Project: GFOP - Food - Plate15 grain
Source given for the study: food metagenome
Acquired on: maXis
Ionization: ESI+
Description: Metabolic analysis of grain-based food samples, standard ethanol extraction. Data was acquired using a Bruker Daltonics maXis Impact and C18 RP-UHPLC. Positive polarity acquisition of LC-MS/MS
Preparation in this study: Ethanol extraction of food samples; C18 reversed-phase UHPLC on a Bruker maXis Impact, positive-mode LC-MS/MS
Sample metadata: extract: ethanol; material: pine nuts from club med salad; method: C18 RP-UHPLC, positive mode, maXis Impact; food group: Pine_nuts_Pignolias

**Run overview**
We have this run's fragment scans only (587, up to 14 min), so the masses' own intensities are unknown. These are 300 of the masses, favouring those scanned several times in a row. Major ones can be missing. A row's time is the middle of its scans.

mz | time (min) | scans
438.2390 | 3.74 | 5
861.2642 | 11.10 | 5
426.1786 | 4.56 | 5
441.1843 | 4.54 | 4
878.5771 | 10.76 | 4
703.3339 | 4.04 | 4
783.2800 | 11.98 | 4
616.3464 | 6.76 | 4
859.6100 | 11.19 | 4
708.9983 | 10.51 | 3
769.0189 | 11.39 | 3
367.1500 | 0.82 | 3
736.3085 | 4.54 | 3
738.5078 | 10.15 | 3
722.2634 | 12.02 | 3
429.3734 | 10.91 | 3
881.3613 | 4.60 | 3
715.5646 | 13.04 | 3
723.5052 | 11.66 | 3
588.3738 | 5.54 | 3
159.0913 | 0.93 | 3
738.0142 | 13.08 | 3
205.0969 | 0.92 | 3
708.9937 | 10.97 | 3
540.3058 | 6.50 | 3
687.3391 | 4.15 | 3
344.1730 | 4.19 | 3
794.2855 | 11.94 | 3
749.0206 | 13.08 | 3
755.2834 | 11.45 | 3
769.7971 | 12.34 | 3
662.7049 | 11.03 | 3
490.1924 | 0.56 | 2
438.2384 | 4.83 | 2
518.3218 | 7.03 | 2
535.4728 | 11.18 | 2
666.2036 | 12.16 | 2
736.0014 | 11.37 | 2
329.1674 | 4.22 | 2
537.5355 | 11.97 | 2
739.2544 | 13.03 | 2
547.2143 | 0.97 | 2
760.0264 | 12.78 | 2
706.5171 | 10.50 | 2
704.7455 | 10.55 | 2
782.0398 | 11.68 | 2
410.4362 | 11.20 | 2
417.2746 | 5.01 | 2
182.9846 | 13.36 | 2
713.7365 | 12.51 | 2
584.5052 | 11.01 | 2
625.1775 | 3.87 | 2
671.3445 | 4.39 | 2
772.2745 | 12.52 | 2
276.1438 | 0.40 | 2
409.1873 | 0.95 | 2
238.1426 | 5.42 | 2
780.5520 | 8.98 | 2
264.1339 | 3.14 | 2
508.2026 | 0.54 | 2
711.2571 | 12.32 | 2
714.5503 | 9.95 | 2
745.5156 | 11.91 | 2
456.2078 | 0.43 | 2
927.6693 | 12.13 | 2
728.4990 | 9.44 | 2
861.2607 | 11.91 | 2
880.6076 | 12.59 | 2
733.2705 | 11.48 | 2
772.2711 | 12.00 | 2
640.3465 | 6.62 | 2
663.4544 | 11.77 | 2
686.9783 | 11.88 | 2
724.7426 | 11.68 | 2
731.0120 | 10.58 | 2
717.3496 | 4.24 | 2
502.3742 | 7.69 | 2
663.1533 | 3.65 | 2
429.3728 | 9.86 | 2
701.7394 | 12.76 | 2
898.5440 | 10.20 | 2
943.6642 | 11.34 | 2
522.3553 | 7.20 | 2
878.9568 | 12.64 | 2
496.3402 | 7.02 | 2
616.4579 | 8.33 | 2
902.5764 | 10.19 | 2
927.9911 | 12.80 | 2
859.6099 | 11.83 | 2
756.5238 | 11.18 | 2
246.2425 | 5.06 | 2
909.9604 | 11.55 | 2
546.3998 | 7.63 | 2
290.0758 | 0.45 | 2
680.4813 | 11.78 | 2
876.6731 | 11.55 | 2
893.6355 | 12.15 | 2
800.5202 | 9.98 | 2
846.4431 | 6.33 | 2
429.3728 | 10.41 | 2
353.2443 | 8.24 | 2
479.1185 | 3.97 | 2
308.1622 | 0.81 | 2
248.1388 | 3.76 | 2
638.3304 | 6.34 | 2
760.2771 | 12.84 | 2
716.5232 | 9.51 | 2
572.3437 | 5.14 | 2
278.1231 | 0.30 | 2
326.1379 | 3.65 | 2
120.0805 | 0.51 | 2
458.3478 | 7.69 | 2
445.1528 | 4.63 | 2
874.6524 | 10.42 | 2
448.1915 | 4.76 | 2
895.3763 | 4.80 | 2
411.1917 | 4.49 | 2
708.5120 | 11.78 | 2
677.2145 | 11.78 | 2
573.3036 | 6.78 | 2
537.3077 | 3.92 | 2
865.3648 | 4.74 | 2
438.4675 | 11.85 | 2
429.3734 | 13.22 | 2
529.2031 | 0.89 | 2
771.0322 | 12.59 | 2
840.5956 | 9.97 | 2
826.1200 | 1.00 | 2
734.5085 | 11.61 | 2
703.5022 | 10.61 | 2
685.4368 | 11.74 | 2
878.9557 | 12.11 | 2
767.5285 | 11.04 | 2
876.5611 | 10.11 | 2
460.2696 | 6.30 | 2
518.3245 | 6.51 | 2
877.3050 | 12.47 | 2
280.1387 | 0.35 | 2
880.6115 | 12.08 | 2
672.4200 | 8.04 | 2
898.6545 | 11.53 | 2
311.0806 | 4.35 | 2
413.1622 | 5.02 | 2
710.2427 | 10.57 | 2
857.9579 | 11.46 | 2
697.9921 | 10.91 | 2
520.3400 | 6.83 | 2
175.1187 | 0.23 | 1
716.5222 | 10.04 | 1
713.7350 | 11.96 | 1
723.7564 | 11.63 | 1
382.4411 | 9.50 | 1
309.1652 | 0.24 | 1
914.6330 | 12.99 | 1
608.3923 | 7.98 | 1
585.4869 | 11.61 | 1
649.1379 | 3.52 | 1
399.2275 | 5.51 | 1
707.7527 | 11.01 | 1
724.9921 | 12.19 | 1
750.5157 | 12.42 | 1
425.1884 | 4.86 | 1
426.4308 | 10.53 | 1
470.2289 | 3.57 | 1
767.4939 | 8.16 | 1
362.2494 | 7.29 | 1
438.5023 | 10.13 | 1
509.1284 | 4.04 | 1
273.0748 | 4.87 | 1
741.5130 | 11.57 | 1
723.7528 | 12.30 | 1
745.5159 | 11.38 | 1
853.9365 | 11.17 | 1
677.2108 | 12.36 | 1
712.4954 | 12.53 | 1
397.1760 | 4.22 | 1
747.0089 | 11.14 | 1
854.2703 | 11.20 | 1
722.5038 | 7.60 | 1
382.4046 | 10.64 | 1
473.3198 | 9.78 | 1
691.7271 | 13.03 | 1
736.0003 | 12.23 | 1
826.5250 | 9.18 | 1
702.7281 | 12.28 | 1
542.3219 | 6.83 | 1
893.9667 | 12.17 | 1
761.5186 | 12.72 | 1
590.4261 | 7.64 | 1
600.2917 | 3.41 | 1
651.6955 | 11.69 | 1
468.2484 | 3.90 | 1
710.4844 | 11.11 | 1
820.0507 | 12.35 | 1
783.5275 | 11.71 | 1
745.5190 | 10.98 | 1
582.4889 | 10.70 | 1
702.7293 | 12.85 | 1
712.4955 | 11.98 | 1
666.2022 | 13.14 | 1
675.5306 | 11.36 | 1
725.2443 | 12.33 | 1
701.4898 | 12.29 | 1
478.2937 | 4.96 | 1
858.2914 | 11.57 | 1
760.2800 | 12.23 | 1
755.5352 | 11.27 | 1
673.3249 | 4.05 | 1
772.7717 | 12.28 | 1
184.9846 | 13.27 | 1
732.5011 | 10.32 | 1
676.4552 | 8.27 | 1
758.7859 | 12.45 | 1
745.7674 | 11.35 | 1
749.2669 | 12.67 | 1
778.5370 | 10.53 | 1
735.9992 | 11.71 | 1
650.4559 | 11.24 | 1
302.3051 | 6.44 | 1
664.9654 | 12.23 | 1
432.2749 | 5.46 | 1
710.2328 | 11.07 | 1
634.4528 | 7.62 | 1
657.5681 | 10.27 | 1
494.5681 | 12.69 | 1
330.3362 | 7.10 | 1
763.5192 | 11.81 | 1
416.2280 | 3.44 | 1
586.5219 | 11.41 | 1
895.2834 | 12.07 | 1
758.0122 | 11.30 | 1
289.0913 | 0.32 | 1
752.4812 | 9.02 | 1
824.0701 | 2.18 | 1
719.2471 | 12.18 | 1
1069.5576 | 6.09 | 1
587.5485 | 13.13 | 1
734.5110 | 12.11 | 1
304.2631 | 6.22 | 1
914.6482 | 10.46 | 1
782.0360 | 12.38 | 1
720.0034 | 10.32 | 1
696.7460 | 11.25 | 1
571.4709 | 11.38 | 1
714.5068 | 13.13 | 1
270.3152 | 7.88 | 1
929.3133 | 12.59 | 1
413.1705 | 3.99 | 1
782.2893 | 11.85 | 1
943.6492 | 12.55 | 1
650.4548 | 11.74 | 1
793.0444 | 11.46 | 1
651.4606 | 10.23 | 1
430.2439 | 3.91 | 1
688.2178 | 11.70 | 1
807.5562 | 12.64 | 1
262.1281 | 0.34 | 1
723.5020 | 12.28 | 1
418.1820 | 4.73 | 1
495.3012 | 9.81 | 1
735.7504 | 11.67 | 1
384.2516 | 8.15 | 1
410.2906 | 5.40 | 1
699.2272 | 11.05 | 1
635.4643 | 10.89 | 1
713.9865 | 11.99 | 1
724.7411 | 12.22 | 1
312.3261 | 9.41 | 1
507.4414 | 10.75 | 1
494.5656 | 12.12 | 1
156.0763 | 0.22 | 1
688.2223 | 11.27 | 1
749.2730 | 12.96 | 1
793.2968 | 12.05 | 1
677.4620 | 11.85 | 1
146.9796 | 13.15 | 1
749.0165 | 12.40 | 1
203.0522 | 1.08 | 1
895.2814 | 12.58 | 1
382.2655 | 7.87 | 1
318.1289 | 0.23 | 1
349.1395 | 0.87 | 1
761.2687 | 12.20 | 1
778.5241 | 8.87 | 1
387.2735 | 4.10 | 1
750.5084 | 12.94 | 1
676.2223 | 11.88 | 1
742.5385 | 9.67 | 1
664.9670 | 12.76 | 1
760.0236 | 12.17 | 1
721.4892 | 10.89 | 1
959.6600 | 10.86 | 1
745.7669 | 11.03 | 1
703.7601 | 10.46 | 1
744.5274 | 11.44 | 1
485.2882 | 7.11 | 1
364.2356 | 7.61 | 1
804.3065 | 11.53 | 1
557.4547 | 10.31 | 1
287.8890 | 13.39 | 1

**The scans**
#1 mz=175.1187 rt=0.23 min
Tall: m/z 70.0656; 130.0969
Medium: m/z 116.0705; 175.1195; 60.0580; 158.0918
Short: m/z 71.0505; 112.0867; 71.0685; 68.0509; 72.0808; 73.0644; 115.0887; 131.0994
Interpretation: Neutral formula C6H14N4O2 ([M+H]+); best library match Arginine, SMILES C(CCC(N)C(=O)O)NC(=N)N. Belongs to Carboxylic acids and derivatives.
Peak formulas, by exact mass: 70.0656 C4H8N+ | 72.0808 C4H10N+ | 112.0867 C5H10N3+ loss of CH5NO2 | 116.0705 C5H10NO2+ (*CCCC(N)C(=O)O) | 130.0969 C5H12N3O+ loss of CH3NO | 158.0918 C6H12N3O2+ loss of NH3 | 175.1195 precursor

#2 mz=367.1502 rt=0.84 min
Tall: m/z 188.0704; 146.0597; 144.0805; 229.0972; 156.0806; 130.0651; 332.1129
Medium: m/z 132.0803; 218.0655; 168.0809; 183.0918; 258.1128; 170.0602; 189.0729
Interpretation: [M+H]+, C17H22N2O7, NC(Cc1cn(C2OC(CO)C(O)C(O)C2O)c2ccccc12)C(=O)O, 1-beta-D-Glucopyranosyl-L-tryptophan [level 2]. Compound class: Nucleoside and nucleotide analogues.
Peak formulas, by exact mass: 130.0651 C9H8N+ indolylmethyl (quinolinium) | 132.0803 C9H10N+ | 144.0805 C10H10N+ | 146.0597 C9H8NO+ | 156.0806 C11H10N+ | 168.0809 C12H10N+ | 170.0602 C11H8NO+ | 183.0918 C12H11N2+ | 188.0704 C11H10NO2+ | 218.0655 C8H12NO6+ | 229.0972 C13H13N2O2+ | 258.1128 C15H16NO3+ | 332.1129 C17H18NO6+ loss of H2O + NH3

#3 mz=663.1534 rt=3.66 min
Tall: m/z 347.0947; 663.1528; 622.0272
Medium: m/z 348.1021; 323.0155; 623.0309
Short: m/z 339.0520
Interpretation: [M+Na]+ of C28H32O17; a weak lead is Isorhamnetin 3-gentiobioside, COc1cc(-c2oc3cc(O)cc(O)c3c(=O)c2OC2OC(COC3OC(CO)C(O)C(O)C3O)C(O)C(O)C2O)ccc1O or something close to it. Confidence 0.52. Likely class: Flavonoids.
Structure candidates for C28H32O17 [M+Na]+, most likely first: Isorhamnetin 3-gentiobioside, COc1cc(-c2oc3cc(O)cc(O)c3c(=O)c2OC2OC(COC3OC(CO)C(O)C(O)C3O)C(O)C(O)C2O)ccc1O (0.18) | COc1cc(O)c2c(=O)c(OC3OC(COC4OC(CO)C(O)C(O)C4O)C(O)C(O)C3O)c(-c3ccc(O)c(O)c3)oc2c1 (0.13) | none of these (0.69)
Peak formulas, by exact mass: 323.0155 C15H8NaO7+ | 339.0520 C9H16NaO12+ | 663.1528 precursor

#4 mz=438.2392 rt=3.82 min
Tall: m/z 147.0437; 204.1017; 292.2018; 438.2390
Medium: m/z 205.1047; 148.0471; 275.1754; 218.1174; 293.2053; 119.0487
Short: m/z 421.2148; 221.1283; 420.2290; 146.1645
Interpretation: Neutral formula C25H31N3O4 ([M+H]+); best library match Dicoumaroyl Spermidine, SMILES C(CCNC(=O)C=Cc1ccc(O)cc1)CNCCCNC(=O)C=Cc1ccc(O)cc1. Belongs to Benzenoids > Benzene and substituted derivatives.
Peak formulas, by exact mass: 119.0487 C8H7O+ (*C=Cc1ccc(O)cc1) | 146.1645 C7H20N3+ | 147.0437 C9H7O2+ coumaroyl acylium | 204.1017 C12H14NO2+ (*CCCNC(=O)C=Cc1ccc(O)cc1) | 221.1283 C12H17N2O2+ (*NCCCNC(=O)C=Cc1ccc(O)cc1) | 275.1754 C16H23N2O2+ | 292.2018 C16H26N3O2+ | 438.2390 precursor

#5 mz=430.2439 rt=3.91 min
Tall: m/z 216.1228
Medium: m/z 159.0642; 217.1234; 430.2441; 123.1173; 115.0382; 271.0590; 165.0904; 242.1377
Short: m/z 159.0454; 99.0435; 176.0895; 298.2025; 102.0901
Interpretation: [M+H]+ of C21H35NO8, probably COC(=O)CCC(=O)OCCN1C(C)(C)CC(OC(=O)CCC(=O)OC)CC1(C)C. Confidence 0.77. Likely class: Carboxylic acids and derivatives.
Structure candidates for C21H35NO8 [M+H]+, most likely first: COC(=O)CCC(=O)OCCN1C(C)(C)CC(OC(=O)CCC(=O)OC)CC1(C)C (0.77) | none of these (0.23)
Peak formulas, by exact mass: 115.0382 C5H7O3+ (*C(=O)CCC(=O)OC) | 123.1173 C9H15+ | 159.0642 C7H11O4+ (*CCOC(=O)CCC(=O)OC) | 165.0904 C10H13O2+ | 216.1228 C10H18NO4+ | 242.1377 C12H20NO4+ | 430.2441 precursor

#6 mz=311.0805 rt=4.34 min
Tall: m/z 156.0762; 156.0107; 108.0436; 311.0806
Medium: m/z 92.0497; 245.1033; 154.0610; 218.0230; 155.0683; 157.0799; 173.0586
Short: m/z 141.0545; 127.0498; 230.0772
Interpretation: [M+H]+ of C12H14N4O4S, probably Sulfadimethoxine, COc1cc(NS(=O)(=O)c2ccc(N)cc2)nc(OC)n1. Confidence 0.79. Likely class: Benzene and substituted derivatives.
Structure candidates for C12H14N4O4S [M+H]+, most likely first: Sulfadimethoxine, COc1cc(NS(=O)(=O)c2ccc(N)cc2)nc(OC)n1 (0.79) | sulphamoprine, COc1cc(OC)nc(NS(=O)(=O)c2ccc(N)cc2)n1 (0.09) | Sulfadoxine, COc1ncnc(NS(=O)(=O)c2ccc(N)cc2)c1OC (0.05) | none of these (0.07)
Peak formulas, by exact mass: 92.0497 C6H6N+ (*c1ccc(N)cc1) | 108.0436 C6H6NO+ | 154.0610 C6H8N3O2+ (*Nc1cc(OC)nc(OC)n1) | 156.0107 C6H6NO2S+ (*S(=O)(=O)c1ccc(N)cc1) | 156.0762 C6H10N3O2+ (*Nc1cc(OC)nc(OC)n1) | 218.0230 C6H8N3O4S+ (*S(=O)(=O)Nc1cc(OC)nc(OC)n1) | 245.1033 C12H13N4O2+ loss of H2O2S | 311.0806 precursor

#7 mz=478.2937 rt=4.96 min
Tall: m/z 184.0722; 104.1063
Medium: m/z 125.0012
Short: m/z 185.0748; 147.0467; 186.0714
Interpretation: Fragments are those of a lysophosphatidylcholine. Mass fits LPC 15:2, C23H44NO7P, as [M+H]+.
Peak formulas, by exact mass: 104.1063 C5H14NO+ | 184.0722 C5H15NO4P+

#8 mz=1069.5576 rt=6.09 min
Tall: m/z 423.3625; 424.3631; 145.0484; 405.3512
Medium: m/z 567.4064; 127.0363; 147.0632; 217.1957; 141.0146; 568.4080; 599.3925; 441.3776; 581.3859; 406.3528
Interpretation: Likely Soyasaponin bg, CC1=C(O)C(=O)CC(OC2CC(C)(C)CC3C4=CCC5C6(C)CCC(OC7OC(C(=O)O)C(O)C(O)C7OC7OC(CO)C(O)C(O)C7OC7OC(C)C(O)C(O)C7O)C(C)(CO)C6CCC5(C)C4(C)CCC23C)O1 or a close isomer (C54H84O21, [M+H]+). Confidence 0.71.
Peak formulas, by exact mass: 145.0484 C6H9O4+ | 217.1957 C16H25+ | 405.3512 C30H45+ | 423.3625 C30H47O+ | 599.3925 C36H55O7+

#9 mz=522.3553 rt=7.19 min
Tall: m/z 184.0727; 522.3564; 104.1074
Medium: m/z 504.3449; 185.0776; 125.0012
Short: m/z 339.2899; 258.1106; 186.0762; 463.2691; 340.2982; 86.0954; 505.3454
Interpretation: [M+H]+ of LPC 18:1, C26H52NO7P (rule-based lipid annotation).
Peak formulas, by exact mass: 104.1074 C5H14NO+ | 184.0727 C5H15NO4P+ | 339.2899 C21H39O3+ | 504.3449 C26H51NO6P+ loss of H2O | 522.3564 precursor

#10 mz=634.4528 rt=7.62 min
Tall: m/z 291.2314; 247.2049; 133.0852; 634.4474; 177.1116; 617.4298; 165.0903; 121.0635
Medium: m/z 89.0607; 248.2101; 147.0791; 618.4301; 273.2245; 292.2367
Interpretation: Formula C33H60O10, ion [M+NH4]+. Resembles Nonoxynol-9 (C(COCCO)OCCOCCOCCOCCOCCOCCOCCOc1ccc(CCCCCCCCC)cc1) but not peak for peak; possibly an isomer. Belongs to Benzenoids / Phenol ethers.
Peak formulas, by exact mass: 121.0635 C8H9O+ | 133.0852 C6H13O3+ | 147.0791 C10H11O+ | 165.0903 C10H13O2+ | 177.1116 C8H17O4+ | 247.2049 C17H27O+ | 291.2314 C19H31O2+ | 634.4474 precursor

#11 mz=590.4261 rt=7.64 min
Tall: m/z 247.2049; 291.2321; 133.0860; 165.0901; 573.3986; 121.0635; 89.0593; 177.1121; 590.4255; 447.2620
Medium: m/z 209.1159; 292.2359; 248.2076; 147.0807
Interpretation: [M+NH4]+ of C31H56O9; a weak lead is CCCCCCCCCc1ccc(OCCOCCOCCOCCOCCOCCOCCOCCO)cc1 or something close to it. Confidence 0.52. Likely class: Benzene and substituted derivatives.
Structure candidates for C31H56O9 [M+NH4]+, most likely first: CCCCCCC(C)(C)c1ccc(OCCOCCOCCOCCOCCOCCOCCOCCO)cc1 (0.19) | CCCCCCCCCc1ccc(OCCOCCOCCOCCOCCOCCOCCOCCO)cc1 (0.19) | none of these (0.62)
Peak formulas, by exact mass: 121.0635 C8H9O+ | 147.0807 C10H11O+ | 165.0901 C10H13O2+ | 209.1159 C12H17O3+ | 247.2049 C17H27O+ | 291.2321 C19H31O2+ | 573.3986 C31H57O9+ loss of NH3 | 590.4255 precursor

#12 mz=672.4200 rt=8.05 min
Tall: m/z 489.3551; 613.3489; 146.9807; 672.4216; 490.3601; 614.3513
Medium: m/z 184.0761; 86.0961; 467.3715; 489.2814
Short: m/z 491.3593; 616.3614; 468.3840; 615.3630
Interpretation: Lipid PC 25:1;O (C33H64NO9P, [M+Na]+); chains and positions are not fixed. Confidence 0.98.
Peak formulas, by exact mass: 86.0961 C5H12N+ | 146.9807 C2H5NaO4P+ | 184.0761 C12H10NO+ | 613.3489 C30H55NaO9P+ loss of C3H9N | 672.4216 precursor

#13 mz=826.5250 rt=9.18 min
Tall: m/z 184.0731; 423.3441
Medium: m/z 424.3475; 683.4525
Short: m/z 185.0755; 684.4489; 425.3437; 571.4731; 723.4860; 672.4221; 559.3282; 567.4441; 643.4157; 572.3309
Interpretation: [M+H]+ of C44H76NO11P; a weak lead is CCC=CCC=CCC=CCCCCCCCC(=O)OCC(COP(=O)([O-])OCC[N+](C)(C)C)OC(=O)CC=CCC1C(O)CC(O)C1C=CC(O)CCCCC or something close to it. Confidence 0.50. Likely class: Glycerophospholipids.
Peak formulas, by exact mass: 184.0731 C5H15NO4P+ | 423.3441 C26H47O4+ | 683.4525 C41H63O8+

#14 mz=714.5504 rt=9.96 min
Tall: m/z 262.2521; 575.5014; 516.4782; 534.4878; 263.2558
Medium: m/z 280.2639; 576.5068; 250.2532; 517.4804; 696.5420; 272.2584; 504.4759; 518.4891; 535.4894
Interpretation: A weak lead: HexCer 34:2;O3, C40H75NO9, [M+H]+. Confidence 0.53.
Peak formulas, by exact mass: 250.2532 C17H32N+ | 262.2521 C18H32N+ | 272.2584 C16H34NO2+ | 280.2639 C18H34NO+ | 504.4759 C33H62NO2+ | 516.4782 C34H62NO2+ | 518.4891 C34H64NO2+ | 534.4878 C34H64NO3+ | 575.5014 C37H67O4+ | 696.5420 C40H74NO8+ loss of H2O

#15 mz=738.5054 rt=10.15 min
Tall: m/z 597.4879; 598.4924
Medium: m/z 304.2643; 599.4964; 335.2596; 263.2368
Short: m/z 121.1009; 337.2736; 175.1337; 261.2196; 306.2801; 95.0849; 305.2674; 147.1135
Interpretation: Level 3: PE 36:5 | C41H72NO8P | [M+H]+.
Peak formulas, by exact mass: 121.1009 C9H13+ | 263.2368 C18H31O+ | 304.2643 C20H34NO+ | 337.2736 C21H37O3+ | 597.4879 C39H65O4+

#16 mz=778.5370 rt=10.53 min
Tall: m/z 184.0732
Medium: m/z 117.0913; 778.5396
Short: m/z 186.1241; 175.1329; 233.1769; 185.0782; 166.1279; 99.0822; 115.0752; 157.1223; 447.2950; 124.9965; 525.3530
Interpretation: [M+H]+ of PC 36:6, C44H76NO8P (rule-based lipid annotation).
Peak formulas, by exact mass: 117.0913 C6H13O2+ | 175.1329 C9H19O3+ | 184.0732 C5H15NO4P+ | 778.5396 precursor

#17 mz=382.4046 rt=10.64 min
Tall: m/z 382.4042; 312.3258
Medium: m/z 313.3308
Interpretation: Likely amylamine-C20:0, CCCCCCCCCCCCCCCCCCCC(=O)NCCCCC or a close isomer (C25H51NO, [M+H]+). Confidence 0.84. Likely class: Fatty Acyls.
Structure candidates for C25H51NO [M+H]+, most likely first: amylamine-C20:0, CCCCCCCCCCCCCCCCCCCC(=O)NCCCCC (0.23) | CCCCCCCCCCCCCCCCCCCC(=O)NCC(C)CC (in silico) (0.05) | CCCCCCCCCCCCCCCCCCCC(=O)NCCC(C)C (in silico) (0.03) | none of these (0.69)
Peak formulas, by exact mass: 312.3258 C20H42NO+ loss of C5H10 | 382.4042 precursor

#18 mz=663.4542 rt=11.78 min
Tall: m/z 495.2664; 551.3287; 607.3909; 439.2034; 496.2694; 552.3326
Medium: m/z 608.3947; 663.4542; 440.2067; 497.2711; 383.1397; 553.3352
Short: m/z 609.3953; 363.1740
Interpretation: [M+H]+, C42H63O4P, CC(C)(C)c1ccc(OP(=O)(Oc2ccc(C(C)(C)C)cc2C(C)(C)C)Oc2ccc(C(C)(C)C)cc2C(C)(C)C)c(C(C)(C)C)c1, Tris(2,4-di-tert-butylphenyl)phosphate [level 2]. Belongs to Organic phosphoric acids and derivatives.
Peak formulas, by exact mass: 383.1397 C22H24O4P+ | 439.2034 C26H32O4P+ | 495.2664 C30H40O4P+ | 551.3287 C34H48O4P+ | 607.3909 C38H56O4P+ loss of C4H8 | 663.4542 precursor

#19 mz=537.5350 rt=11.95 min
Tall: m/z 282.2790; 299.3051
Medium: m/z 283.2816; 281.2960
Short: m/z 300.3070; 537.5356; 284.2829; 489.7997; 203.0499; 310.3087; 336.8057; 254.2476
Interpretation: [M+H]+ of C34H68N2O2; a weak lead is N-[2-(hexadecanoylamino)ethyl]hexadecanamide, CCCCCCCCCCCCCCCC(=O)NCCNC(=O)CCCCCCCCCCCCCCC or something close to it. Confidence 0.53. Likely class: Fatty Acyls.
Peak formulas, by exact mass: 282.2790 C18H36NO+ | 299.3051 C18H39N2O+ | 537.5356 precursor

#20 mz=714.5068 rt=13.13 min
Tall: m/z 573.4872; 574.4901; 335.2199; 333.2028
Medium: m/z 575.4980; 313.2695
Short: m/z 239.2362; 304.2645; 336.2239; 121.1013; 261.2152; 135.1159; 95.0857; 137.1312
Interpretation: Level 3: PE 34:3 | C39H72NO8P | [M+H]+.
Peak formulas, by exact mass: 239.2362 C16H31O+ | 335.2199 C20H31O4+ | 573.4872 C37H65O4+ | 575.4980 C37H67O4+

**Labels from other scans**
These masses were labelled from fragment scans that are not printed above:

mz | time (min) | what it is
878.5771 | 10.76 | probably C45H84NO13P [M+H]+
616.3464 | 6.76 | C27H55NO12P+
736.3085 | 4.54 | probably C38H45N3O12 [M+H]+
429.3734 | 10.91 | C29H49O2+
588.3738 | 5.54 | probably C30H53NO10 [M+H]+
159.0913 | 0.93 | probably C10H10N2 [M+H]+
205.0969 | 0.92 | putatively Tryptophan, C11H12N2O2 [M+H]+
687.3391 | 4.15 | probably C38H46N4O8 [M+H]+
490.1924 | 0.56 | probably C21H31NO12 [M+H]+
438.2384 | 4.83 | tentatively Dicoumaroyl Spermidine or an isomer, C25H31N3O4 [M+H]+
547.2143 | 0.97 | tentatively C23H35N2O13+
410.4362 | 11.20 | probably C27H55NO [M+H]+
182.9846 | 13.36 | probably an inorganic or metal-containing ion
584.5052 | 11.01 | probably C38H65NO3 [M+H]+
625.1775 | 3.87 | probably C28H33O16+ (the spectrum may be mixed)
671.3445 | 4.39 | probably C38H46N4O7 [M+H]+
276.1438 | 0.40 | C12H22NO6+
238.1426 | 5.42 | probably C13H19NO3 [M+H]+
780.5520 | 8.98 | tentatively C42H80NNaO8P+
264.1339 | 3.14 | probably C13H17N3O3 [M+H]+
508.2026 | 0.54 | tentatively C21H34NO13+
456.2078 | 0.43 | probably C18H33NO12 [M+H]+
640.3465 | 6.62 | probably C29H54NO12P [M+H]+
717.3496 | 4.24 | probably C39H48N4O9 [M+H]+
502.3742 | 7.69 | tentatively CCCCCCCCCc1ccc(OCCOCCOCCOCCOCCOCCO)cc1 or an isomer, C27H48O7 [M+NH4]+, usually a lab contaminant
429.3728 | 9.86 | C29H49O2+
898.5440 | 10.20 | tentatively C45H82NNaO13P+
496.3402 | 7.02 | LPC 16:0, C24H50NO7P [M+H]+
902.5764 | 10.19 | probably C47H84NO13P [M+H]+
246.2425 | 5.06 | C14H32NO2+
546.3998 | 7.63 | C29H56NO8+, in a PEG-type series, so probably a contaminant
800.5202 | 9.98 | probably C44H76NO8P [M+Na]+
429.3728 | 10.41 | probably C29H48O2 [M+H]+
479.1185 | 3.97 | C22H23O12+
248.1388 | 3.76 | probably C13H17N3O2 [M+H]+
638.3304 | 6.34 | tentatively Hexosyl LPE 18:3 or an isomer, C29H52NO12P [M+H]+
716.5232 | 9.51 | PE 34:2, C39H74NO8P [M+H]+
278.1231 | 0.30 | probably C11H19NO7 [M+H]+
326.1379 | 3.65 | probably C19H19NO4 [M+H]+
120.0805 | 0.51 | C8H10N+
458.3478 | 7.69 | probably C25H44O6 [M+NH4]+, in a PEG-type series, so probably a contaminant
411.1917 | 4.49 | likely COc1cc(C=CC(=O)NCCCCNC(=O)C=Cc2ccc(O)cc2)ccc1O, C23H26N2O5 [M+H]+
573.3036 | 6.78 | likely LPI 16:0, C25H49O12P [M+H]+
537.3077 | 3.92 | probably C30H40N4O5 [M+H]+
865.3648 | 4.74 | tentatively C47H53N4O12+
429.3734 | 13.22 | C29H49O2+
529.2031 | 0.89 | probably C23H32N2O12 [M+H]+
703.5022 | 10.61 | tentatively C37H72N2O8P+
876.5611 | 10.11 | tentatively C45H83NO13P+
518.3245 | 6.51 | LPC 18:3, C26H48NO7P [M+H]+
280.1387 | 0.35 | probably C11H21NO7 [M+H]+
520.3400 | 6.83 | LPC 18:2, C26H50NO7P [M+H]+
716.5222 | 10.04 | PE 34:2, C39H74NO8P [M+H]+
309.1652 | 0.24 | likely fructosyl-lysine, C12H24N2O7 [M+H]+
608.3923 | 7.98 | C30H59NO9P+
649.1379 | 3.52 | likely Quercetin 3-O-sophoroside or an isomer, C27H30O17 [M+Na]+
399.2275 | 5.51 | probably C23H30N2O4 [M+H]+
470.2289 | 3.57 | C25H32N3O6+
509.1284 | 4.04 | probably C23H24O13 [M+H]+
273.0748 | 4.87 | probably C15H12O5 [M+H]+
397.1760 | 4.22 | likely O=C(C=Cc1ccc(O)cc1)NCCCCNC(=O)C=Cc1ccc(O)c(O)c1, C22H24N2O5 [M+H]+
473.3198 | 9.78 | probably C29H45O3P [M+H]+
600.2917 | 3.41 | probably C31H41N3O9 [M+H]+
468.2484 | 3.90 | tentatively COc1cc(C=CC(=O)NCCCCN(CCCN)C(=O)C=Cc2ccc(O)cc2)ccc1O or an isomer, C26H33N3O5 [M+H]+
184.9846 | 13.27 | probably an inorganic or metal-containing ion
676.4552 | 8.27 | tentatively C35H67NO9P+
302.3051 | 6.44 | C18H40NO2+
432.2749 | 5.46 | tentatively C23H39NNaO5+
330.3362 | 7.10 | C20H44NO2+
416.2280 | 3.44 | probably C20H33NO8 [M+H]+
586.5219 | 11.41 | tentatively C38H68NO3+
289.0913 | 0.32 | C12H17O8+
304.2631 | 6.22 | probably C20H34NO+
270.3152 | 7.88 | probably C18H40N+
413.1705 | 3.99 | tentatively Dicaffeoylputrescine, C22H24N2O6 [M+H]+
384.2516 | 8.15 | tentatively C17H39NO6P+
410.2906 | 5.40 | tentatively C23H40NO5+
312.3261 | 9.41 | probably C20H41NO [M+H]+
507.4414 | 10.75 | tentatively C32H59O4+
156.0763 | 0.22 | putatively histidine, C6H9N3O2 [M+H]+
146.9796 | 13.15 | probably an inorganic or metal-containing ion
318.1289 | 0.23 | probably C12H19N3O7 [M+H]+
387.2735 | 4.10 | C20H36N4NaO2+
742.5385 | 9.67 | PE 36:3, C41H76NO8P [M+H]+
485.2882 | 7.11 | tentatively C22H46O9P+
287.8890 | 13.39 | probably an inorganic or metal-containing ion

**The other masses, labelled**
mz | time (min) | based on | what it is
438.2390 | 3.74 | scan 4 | putatively Dicoumaroyl Spermidine, C25H31N3O4 [M+H]+
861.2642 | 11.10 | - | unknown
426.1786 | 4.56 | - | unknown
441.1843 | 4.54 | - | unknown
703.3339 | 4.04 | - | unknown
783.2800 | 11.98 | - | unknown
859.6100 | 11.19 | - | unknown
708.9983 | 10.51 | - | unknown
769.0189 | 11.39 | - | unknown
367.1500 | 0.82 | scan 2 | putatively 1-beta-D-Glucopyranosyl-L-tryptophan, C17H22N2O7 [M+H]+
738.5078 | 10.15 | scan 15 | PE 36:5, C41H72NO8P [M+H]+
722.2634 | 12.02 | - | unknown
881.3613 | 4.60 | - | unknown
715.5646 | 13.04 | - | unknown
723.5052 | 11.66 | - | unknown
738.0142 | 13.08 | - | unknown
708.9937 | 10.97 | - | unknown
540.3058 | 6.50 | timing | probably [M+Na]+ of the molecule that gives 518.3245 (LPC 18:3)
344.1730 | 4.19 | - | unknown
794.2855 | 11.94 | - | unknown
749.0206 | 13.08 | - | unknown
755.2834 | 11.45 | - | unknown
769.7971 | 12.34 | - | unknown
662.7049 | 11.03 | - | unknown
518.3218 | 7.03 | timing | probably [M+Na]+ of the molecule that gives 496.3402 (LPC 16:0)
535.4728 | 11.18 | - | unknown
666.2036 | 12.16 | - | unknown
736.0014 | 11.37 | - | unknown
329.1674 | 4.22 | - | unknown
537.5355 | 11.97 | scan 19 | tentatively N-[2-(hexadecanoylamino)ethyl]hexadecanamide or an isomer, C34H68N2O2 [M+H]+, usually a lab contaminant
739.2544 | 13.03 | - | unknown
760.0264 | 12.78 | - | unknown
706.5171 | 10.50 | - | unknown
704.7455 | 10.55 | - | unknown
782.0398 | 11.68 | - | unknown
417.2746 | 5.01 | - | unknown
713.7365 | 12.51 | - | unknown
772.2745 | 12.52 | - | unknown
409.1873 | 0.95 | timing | probably [2M+H]+ of the molecule that gives 205.0969 (putatively Tryptophan)
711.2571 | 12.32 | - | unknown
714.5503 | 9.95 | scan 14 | tentatively HexCer 34:2;O3, C40H75NO9 [M+H]+
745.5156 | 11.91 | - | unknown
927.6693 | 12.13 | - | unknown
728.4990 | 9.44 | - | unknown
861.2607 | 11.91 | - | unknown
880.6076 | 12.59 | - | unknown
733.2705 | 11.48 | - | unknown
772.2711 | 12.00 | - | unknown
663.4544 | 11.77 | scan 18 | putatively Tris(2,4-di-tert-butylphenyl)phosphate, C42H63O4P [M+H]+, usually a lab contaminant
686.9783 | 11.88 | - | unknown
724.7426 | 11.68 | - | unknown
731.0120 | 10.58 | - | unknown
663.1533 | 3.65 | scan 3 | tentatively Isorhamnetin 3-gentiobioside or an isomer, C28H32O17 [M+Na]+
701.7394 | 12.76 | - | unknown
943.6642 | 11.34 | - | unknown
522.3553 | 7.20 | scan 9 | LPC 18:1, C26H52NO7P [M+H]+
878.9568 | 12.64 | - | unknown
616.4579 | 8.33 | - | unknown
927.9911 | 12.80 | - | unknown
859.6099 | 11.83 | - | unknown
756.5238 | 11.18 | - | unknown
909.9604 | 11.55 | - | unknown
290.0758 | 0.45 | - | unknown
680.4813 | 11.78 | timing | probably [M+NH4]+ of the molecule that gives 663.4544 (putatively Tris(2,4-di-tert-butylphenyl)phosphate), usually a lab contaminant
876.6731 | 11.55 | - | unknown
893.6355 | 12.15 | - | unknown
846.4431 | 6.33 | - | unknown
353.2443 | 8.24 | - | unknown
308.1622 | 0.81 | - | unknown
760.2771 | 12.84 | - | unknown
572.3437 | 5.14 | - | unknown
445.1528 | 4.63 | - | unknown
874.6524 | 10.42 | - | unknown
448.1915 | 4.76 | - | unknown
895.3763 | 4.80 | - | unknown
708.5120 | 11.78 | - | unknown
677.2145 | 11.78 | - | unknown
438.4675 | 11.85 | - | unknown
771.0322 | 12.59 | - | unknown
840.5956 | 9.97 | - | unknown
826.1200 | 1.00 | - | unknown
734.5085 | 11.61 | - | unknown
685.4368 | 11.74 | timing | probably [M+Na]+ of the molecule that gives 663.4544 (putatively Tris(2,4-di-tert-butylphenyl)phosphate), usually a lab contaminant
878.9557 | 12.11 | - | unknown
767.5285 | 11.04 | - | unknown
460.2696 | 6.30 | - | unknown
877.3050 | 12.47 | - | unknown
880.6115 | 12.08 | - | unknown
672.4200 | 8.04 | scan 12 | PC 25:1;O, C33H64NO9P [M+Na]+
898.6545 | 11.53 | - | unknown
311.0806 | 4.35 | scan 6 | likely Sulfadimethoxine, C12H14N4O4S [M+H]+, often an added standard
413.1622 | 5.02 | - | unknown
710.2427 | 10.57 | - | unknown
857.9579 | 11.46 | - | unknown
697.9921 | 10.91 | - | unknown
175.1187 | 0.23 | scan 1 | putatively Arginine, C6H14N4O2 [M+H]+
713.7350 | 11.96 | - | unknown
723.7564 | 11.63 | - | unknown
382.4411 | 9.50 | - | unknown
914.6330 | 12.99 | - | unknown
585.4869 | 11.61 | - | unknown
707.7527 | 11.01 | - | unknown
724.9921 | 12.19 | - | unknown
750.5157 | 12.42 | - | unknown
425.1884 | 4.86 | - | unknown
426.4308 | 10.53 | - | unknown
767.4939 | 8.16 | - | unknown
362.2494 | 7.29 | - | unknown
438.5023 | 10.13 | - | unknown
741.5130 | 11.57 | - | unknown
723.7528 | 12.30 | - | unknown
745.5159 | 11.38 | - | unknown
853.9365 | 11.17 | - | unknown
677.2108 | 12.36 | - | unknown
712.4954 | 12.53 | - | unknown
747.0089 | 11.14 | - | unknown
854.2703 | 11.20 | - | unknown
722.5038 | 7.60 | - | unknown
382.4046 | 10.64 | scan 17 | likely amylamine-C20:0 or an isomer, C25H51NO [M+H]+
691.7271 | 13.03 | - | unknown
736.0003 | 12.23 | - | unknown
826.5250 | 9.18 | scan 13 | tentatively CCC=CCC=CCC=CCCCCCCCC(=O)OCC(COP(=O)([O-])OCC[N+](C)(C)C)OC(=O)CC=CCC1C(O)CC(O)C1C=CC(O)CCCCC or an isomer, C44H76NO11P [M+H]+
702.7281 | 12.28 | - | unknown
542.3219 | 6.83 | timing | probably [M+Na]+ of the molecule that gives 520.3400 (LPC 18:2)
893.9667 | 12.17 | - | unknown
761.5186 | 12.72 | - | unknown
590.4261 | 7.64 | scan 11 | tentatively CCCCCCCCCc1ccc(OCCOCCOCCOCCOCCOCCOCCOCCO)cc1 or an isomer, C31H56O9 [M+NH4]+, usually a lab contaminant
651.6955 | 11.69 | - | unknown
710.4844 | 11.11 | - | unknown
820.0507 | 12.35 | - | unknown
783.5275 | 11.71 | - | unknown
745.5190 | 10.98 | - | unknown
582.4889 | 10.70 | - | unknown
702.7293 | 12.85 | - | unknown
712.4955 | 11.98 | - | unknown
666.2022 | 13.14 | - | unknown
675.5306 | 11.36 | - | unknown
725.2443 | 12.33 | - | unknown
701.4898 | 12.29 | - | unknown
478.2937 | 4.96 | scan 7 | LPC 15:2, C23H44NO7P [M+H]+
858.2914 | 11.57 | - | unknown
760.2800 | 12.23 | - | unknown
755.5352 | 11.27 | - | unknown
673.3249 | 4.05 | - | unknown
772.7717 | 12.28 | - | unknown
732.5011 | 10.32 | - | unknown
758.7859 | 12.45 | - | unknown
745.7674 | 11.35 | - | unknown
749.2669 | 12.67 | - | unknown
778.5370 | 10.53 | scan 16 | PC 36:6, C44H76NO8P [M+H]+
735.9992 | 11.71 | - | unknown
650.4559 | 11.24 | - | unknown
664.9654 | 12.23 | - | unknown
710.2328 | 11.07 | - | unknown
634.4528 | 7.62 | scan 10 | tentatively Nonoxynol-9 or an isomer, C33H60O10 [M+NH4]+, usually a lab contaminant
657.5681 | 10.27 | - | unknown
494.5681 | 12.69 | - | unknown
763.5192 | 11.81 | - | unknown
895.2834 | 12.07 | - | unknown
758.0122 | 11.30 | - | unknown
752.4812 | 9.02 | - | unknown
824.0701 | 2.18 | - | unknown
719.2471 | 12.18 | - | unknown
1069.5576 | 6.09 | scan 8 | likely Soyasaponin bg or an isomer, C54H84O21 [M+H]+
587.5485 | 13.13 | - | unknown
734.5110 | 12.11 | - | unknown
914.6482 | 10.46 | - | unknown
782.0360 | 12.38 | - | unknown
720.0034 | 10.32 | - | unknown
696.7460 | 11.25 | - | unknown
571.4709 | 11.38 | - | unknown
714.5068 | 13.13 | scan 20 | PE 34:3, C39H72NO8P [M+H]+
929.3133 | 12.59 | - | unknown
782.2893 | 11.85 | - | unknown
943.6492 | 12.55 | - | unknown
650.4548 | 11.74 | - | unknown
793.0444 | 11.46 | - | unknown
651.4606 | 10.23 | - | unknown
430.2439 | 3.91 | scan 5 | likely COC(=O)CCC(=O)OCCN1C(C)(C)CC(OC(=O)CCC(=O)OC)CC1(C)C, C21H35NO8 [M+H]+, usually a lab contaminant
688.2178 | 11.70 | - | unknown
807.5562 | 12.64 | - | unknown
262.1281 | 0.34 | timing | probably [M+H-H2O]+ of the molecule that gives 280.1387 (C11H21NO7)
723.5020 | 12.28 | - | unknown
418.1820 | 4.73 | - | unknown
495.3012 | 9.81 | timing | probably [M+Na]+ of the molecule that gives 473.3198 (C29H45O3P)
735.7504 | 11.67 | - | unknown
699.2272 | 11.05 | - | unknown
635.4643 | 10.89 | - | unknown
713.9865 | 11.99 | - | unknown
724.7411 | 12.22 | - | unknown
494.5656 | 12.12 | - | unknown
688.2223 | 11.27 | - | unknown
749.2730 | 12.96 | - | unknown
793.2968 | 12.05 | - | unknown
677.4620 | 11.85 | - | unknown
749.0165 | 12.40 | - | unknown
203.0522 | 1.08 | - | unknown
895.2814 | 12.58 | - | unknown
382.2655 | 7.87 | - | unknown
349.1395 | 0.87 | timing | probably [M+H-H2O]+ of the molecule that gives 367.1500 (putatively 1-beta-D-Glucopyranosyl-L-tryptophan)
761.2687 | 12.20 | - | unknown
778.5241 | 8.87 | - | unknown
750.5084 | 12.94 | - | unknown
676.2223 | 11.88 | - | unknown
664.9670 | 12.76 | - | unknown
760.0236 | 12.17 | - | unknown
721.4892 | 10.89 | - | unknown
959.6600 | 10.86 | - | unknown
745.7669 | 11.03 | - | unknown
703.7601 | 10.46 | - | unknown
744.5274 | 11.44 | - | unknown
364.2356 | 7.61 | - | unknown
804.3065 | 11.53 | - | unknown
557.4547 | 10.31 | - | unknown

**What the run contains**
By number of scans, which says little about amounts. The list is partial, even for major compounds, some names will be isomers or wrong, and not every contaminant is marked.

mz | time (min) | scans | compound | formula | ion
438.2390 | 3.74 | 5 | putatively Dicoumaroyl Spermidine | C25H31N3O4 | [M+H]+
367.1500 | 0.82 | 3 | putatively 1-beta-D-Glucopyranosyl-L-tryptophan | C17H22N2O7 | [M+H]+
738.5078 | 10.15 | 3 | PE 36:5 | C41H72NO8P | [M+H]+
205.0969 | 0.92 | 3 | putatively Tryptophan | C11H12N2O2 | [M+H]+
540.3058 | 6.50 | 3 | LPC 18:3 | C26H48NO7P | probably [M+Na]+
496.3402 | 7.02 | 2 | LPC 16:0 | C24H50NO7P | [M+H]+
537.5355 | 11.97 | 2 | tentatively N-[2-(hexadecanoylamino)ethyl]hexadecanamide or an isomer, usually a lab contaminant | C34H68N2O2 | [M+H]+
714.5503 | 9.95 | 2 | tentatively HexCer 34:2;O3 | C40H75NO9 | [M+H]+
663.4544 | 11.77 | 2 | putatively Tris(2,4-di-tert-butylphenyl)phosphate, usually a lab contaminant | C42H63O4P | [M+H]+
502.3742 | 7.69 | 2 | tentatively CCCCCCCCCc1ccc(OCCOCCOCCOCCOCCOCCO)cc1 or an isomer, usually a lab contaminant | C27H48O7 | [M+NH4]+
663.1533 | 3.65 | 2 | tentatively Isorhamnetin 3-gentiobioside or an isomer | C28H32O17 | [M+Na]+
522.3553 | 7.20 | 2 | LPC 18:1 | C26H52NO7P | [M+H]+
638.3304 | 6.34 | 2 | tentatively Hexosyl LPE 18:3 or an isomer | C29H52NO12P | [M+H]+
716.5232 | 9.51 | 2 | PE 34:2 | C39H74NO8P | [M+H]+
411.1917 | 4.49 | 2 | likely COc1cc(C=CC(=O)NCCCCNC(=O)C=Cc2ccc(O)cc2)ccc1O | C23H26N2O5 | [M+H]+
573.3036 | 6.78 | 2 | likely LPI 16:0 | C25H49O12P | [M+H]+
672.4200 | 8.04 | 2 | PC 25:1;O | C33H64NO9P | [M+Na]+
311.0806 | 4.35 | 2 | likely Sulfadimethoxine, often an added standard | C12H14N4O4S | [M+H]+
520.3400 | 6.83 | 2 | LPC 18:2 | C26H50NO7P | [M+H]+
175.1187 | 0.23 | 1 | putatively Arginine | C6H14N4O2 | [M+H]+
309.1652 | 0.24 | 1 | likely fructosyl-lysine | C12H24N2O7 | [M+H]+
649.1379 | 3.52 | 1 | likely Quercetin 3-O-sophoroside or an isomer | C27H30O17 | [M+Na]+
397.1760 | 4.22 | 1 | likely O=C(C=Cc1ccc(O)cc1)NCCCCNC(=O)C=Cc1ccc(O)c(O)c1 | C22H24N2O5 | [M+H]+
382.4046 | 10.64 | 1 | likely amylamine-C20:0 or an isomer | C25H51NO | [M+H]+
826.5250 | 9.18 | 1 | tentatively CCC=CCC=CCC=CCCCCCCCC(=O)OCC(COP(=O)([O-])OCC[N+](C)(C)C)OC(=O)CC=CCC1C(O)CC(O)C1C=CC(O)CCCCC or an isomer | C44H76NO11P | [M+H]+
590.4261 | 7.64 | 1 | tentatively CCCCCCCCCc1ccc(OCCOCCOCCOCCOCCOCCOCCOCCO)cc1 or an isomer, usually a lab contaminant | C31H56O9 | [M+NH4]+
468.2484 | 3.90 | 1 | tentatively COc1cc(C=CC(=O)NCCCCN(CCCN)C(=O)C=Cc2ccc(O)cc2)ccc1O or an isomer | C26H33N3O5 | [M+H]+
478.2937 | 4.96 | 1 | LPC 15:2 | C23H44NO7P | [M+H]+
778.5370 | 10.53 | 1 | PC 36:6 | C44H76NO8P | [M+H]+
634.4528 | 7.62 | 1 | tentatively Nonoxynol-9 or an isomer, usually a lab contaminant | C33H60O10 | [M+NH4]+
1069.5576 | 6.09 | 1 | likely Soyasaponin bg or an isomer | C54H84O21 | [M+H]+
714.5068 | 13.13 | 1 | PE 34:3 | C39H72NO8P | [M+H]+
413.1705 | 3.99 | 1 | tentatively Dicaffeoylputrescine | C22H24N2O6 | [M+H]+
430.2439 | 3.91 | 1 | likely COC(=O)CCC(=O)OCCN1C(C)(C)CC(OC(=O)CCC(=O)OC)CC1(C)C, usually a lab contaminant | C21H35NO8 | [M+H]+
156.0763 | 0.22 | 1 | putatively histidine | C6H9N3O2 | [M+H]+
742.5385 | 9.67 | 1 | PE 36:3 | C41H76NO8P | [M+H]+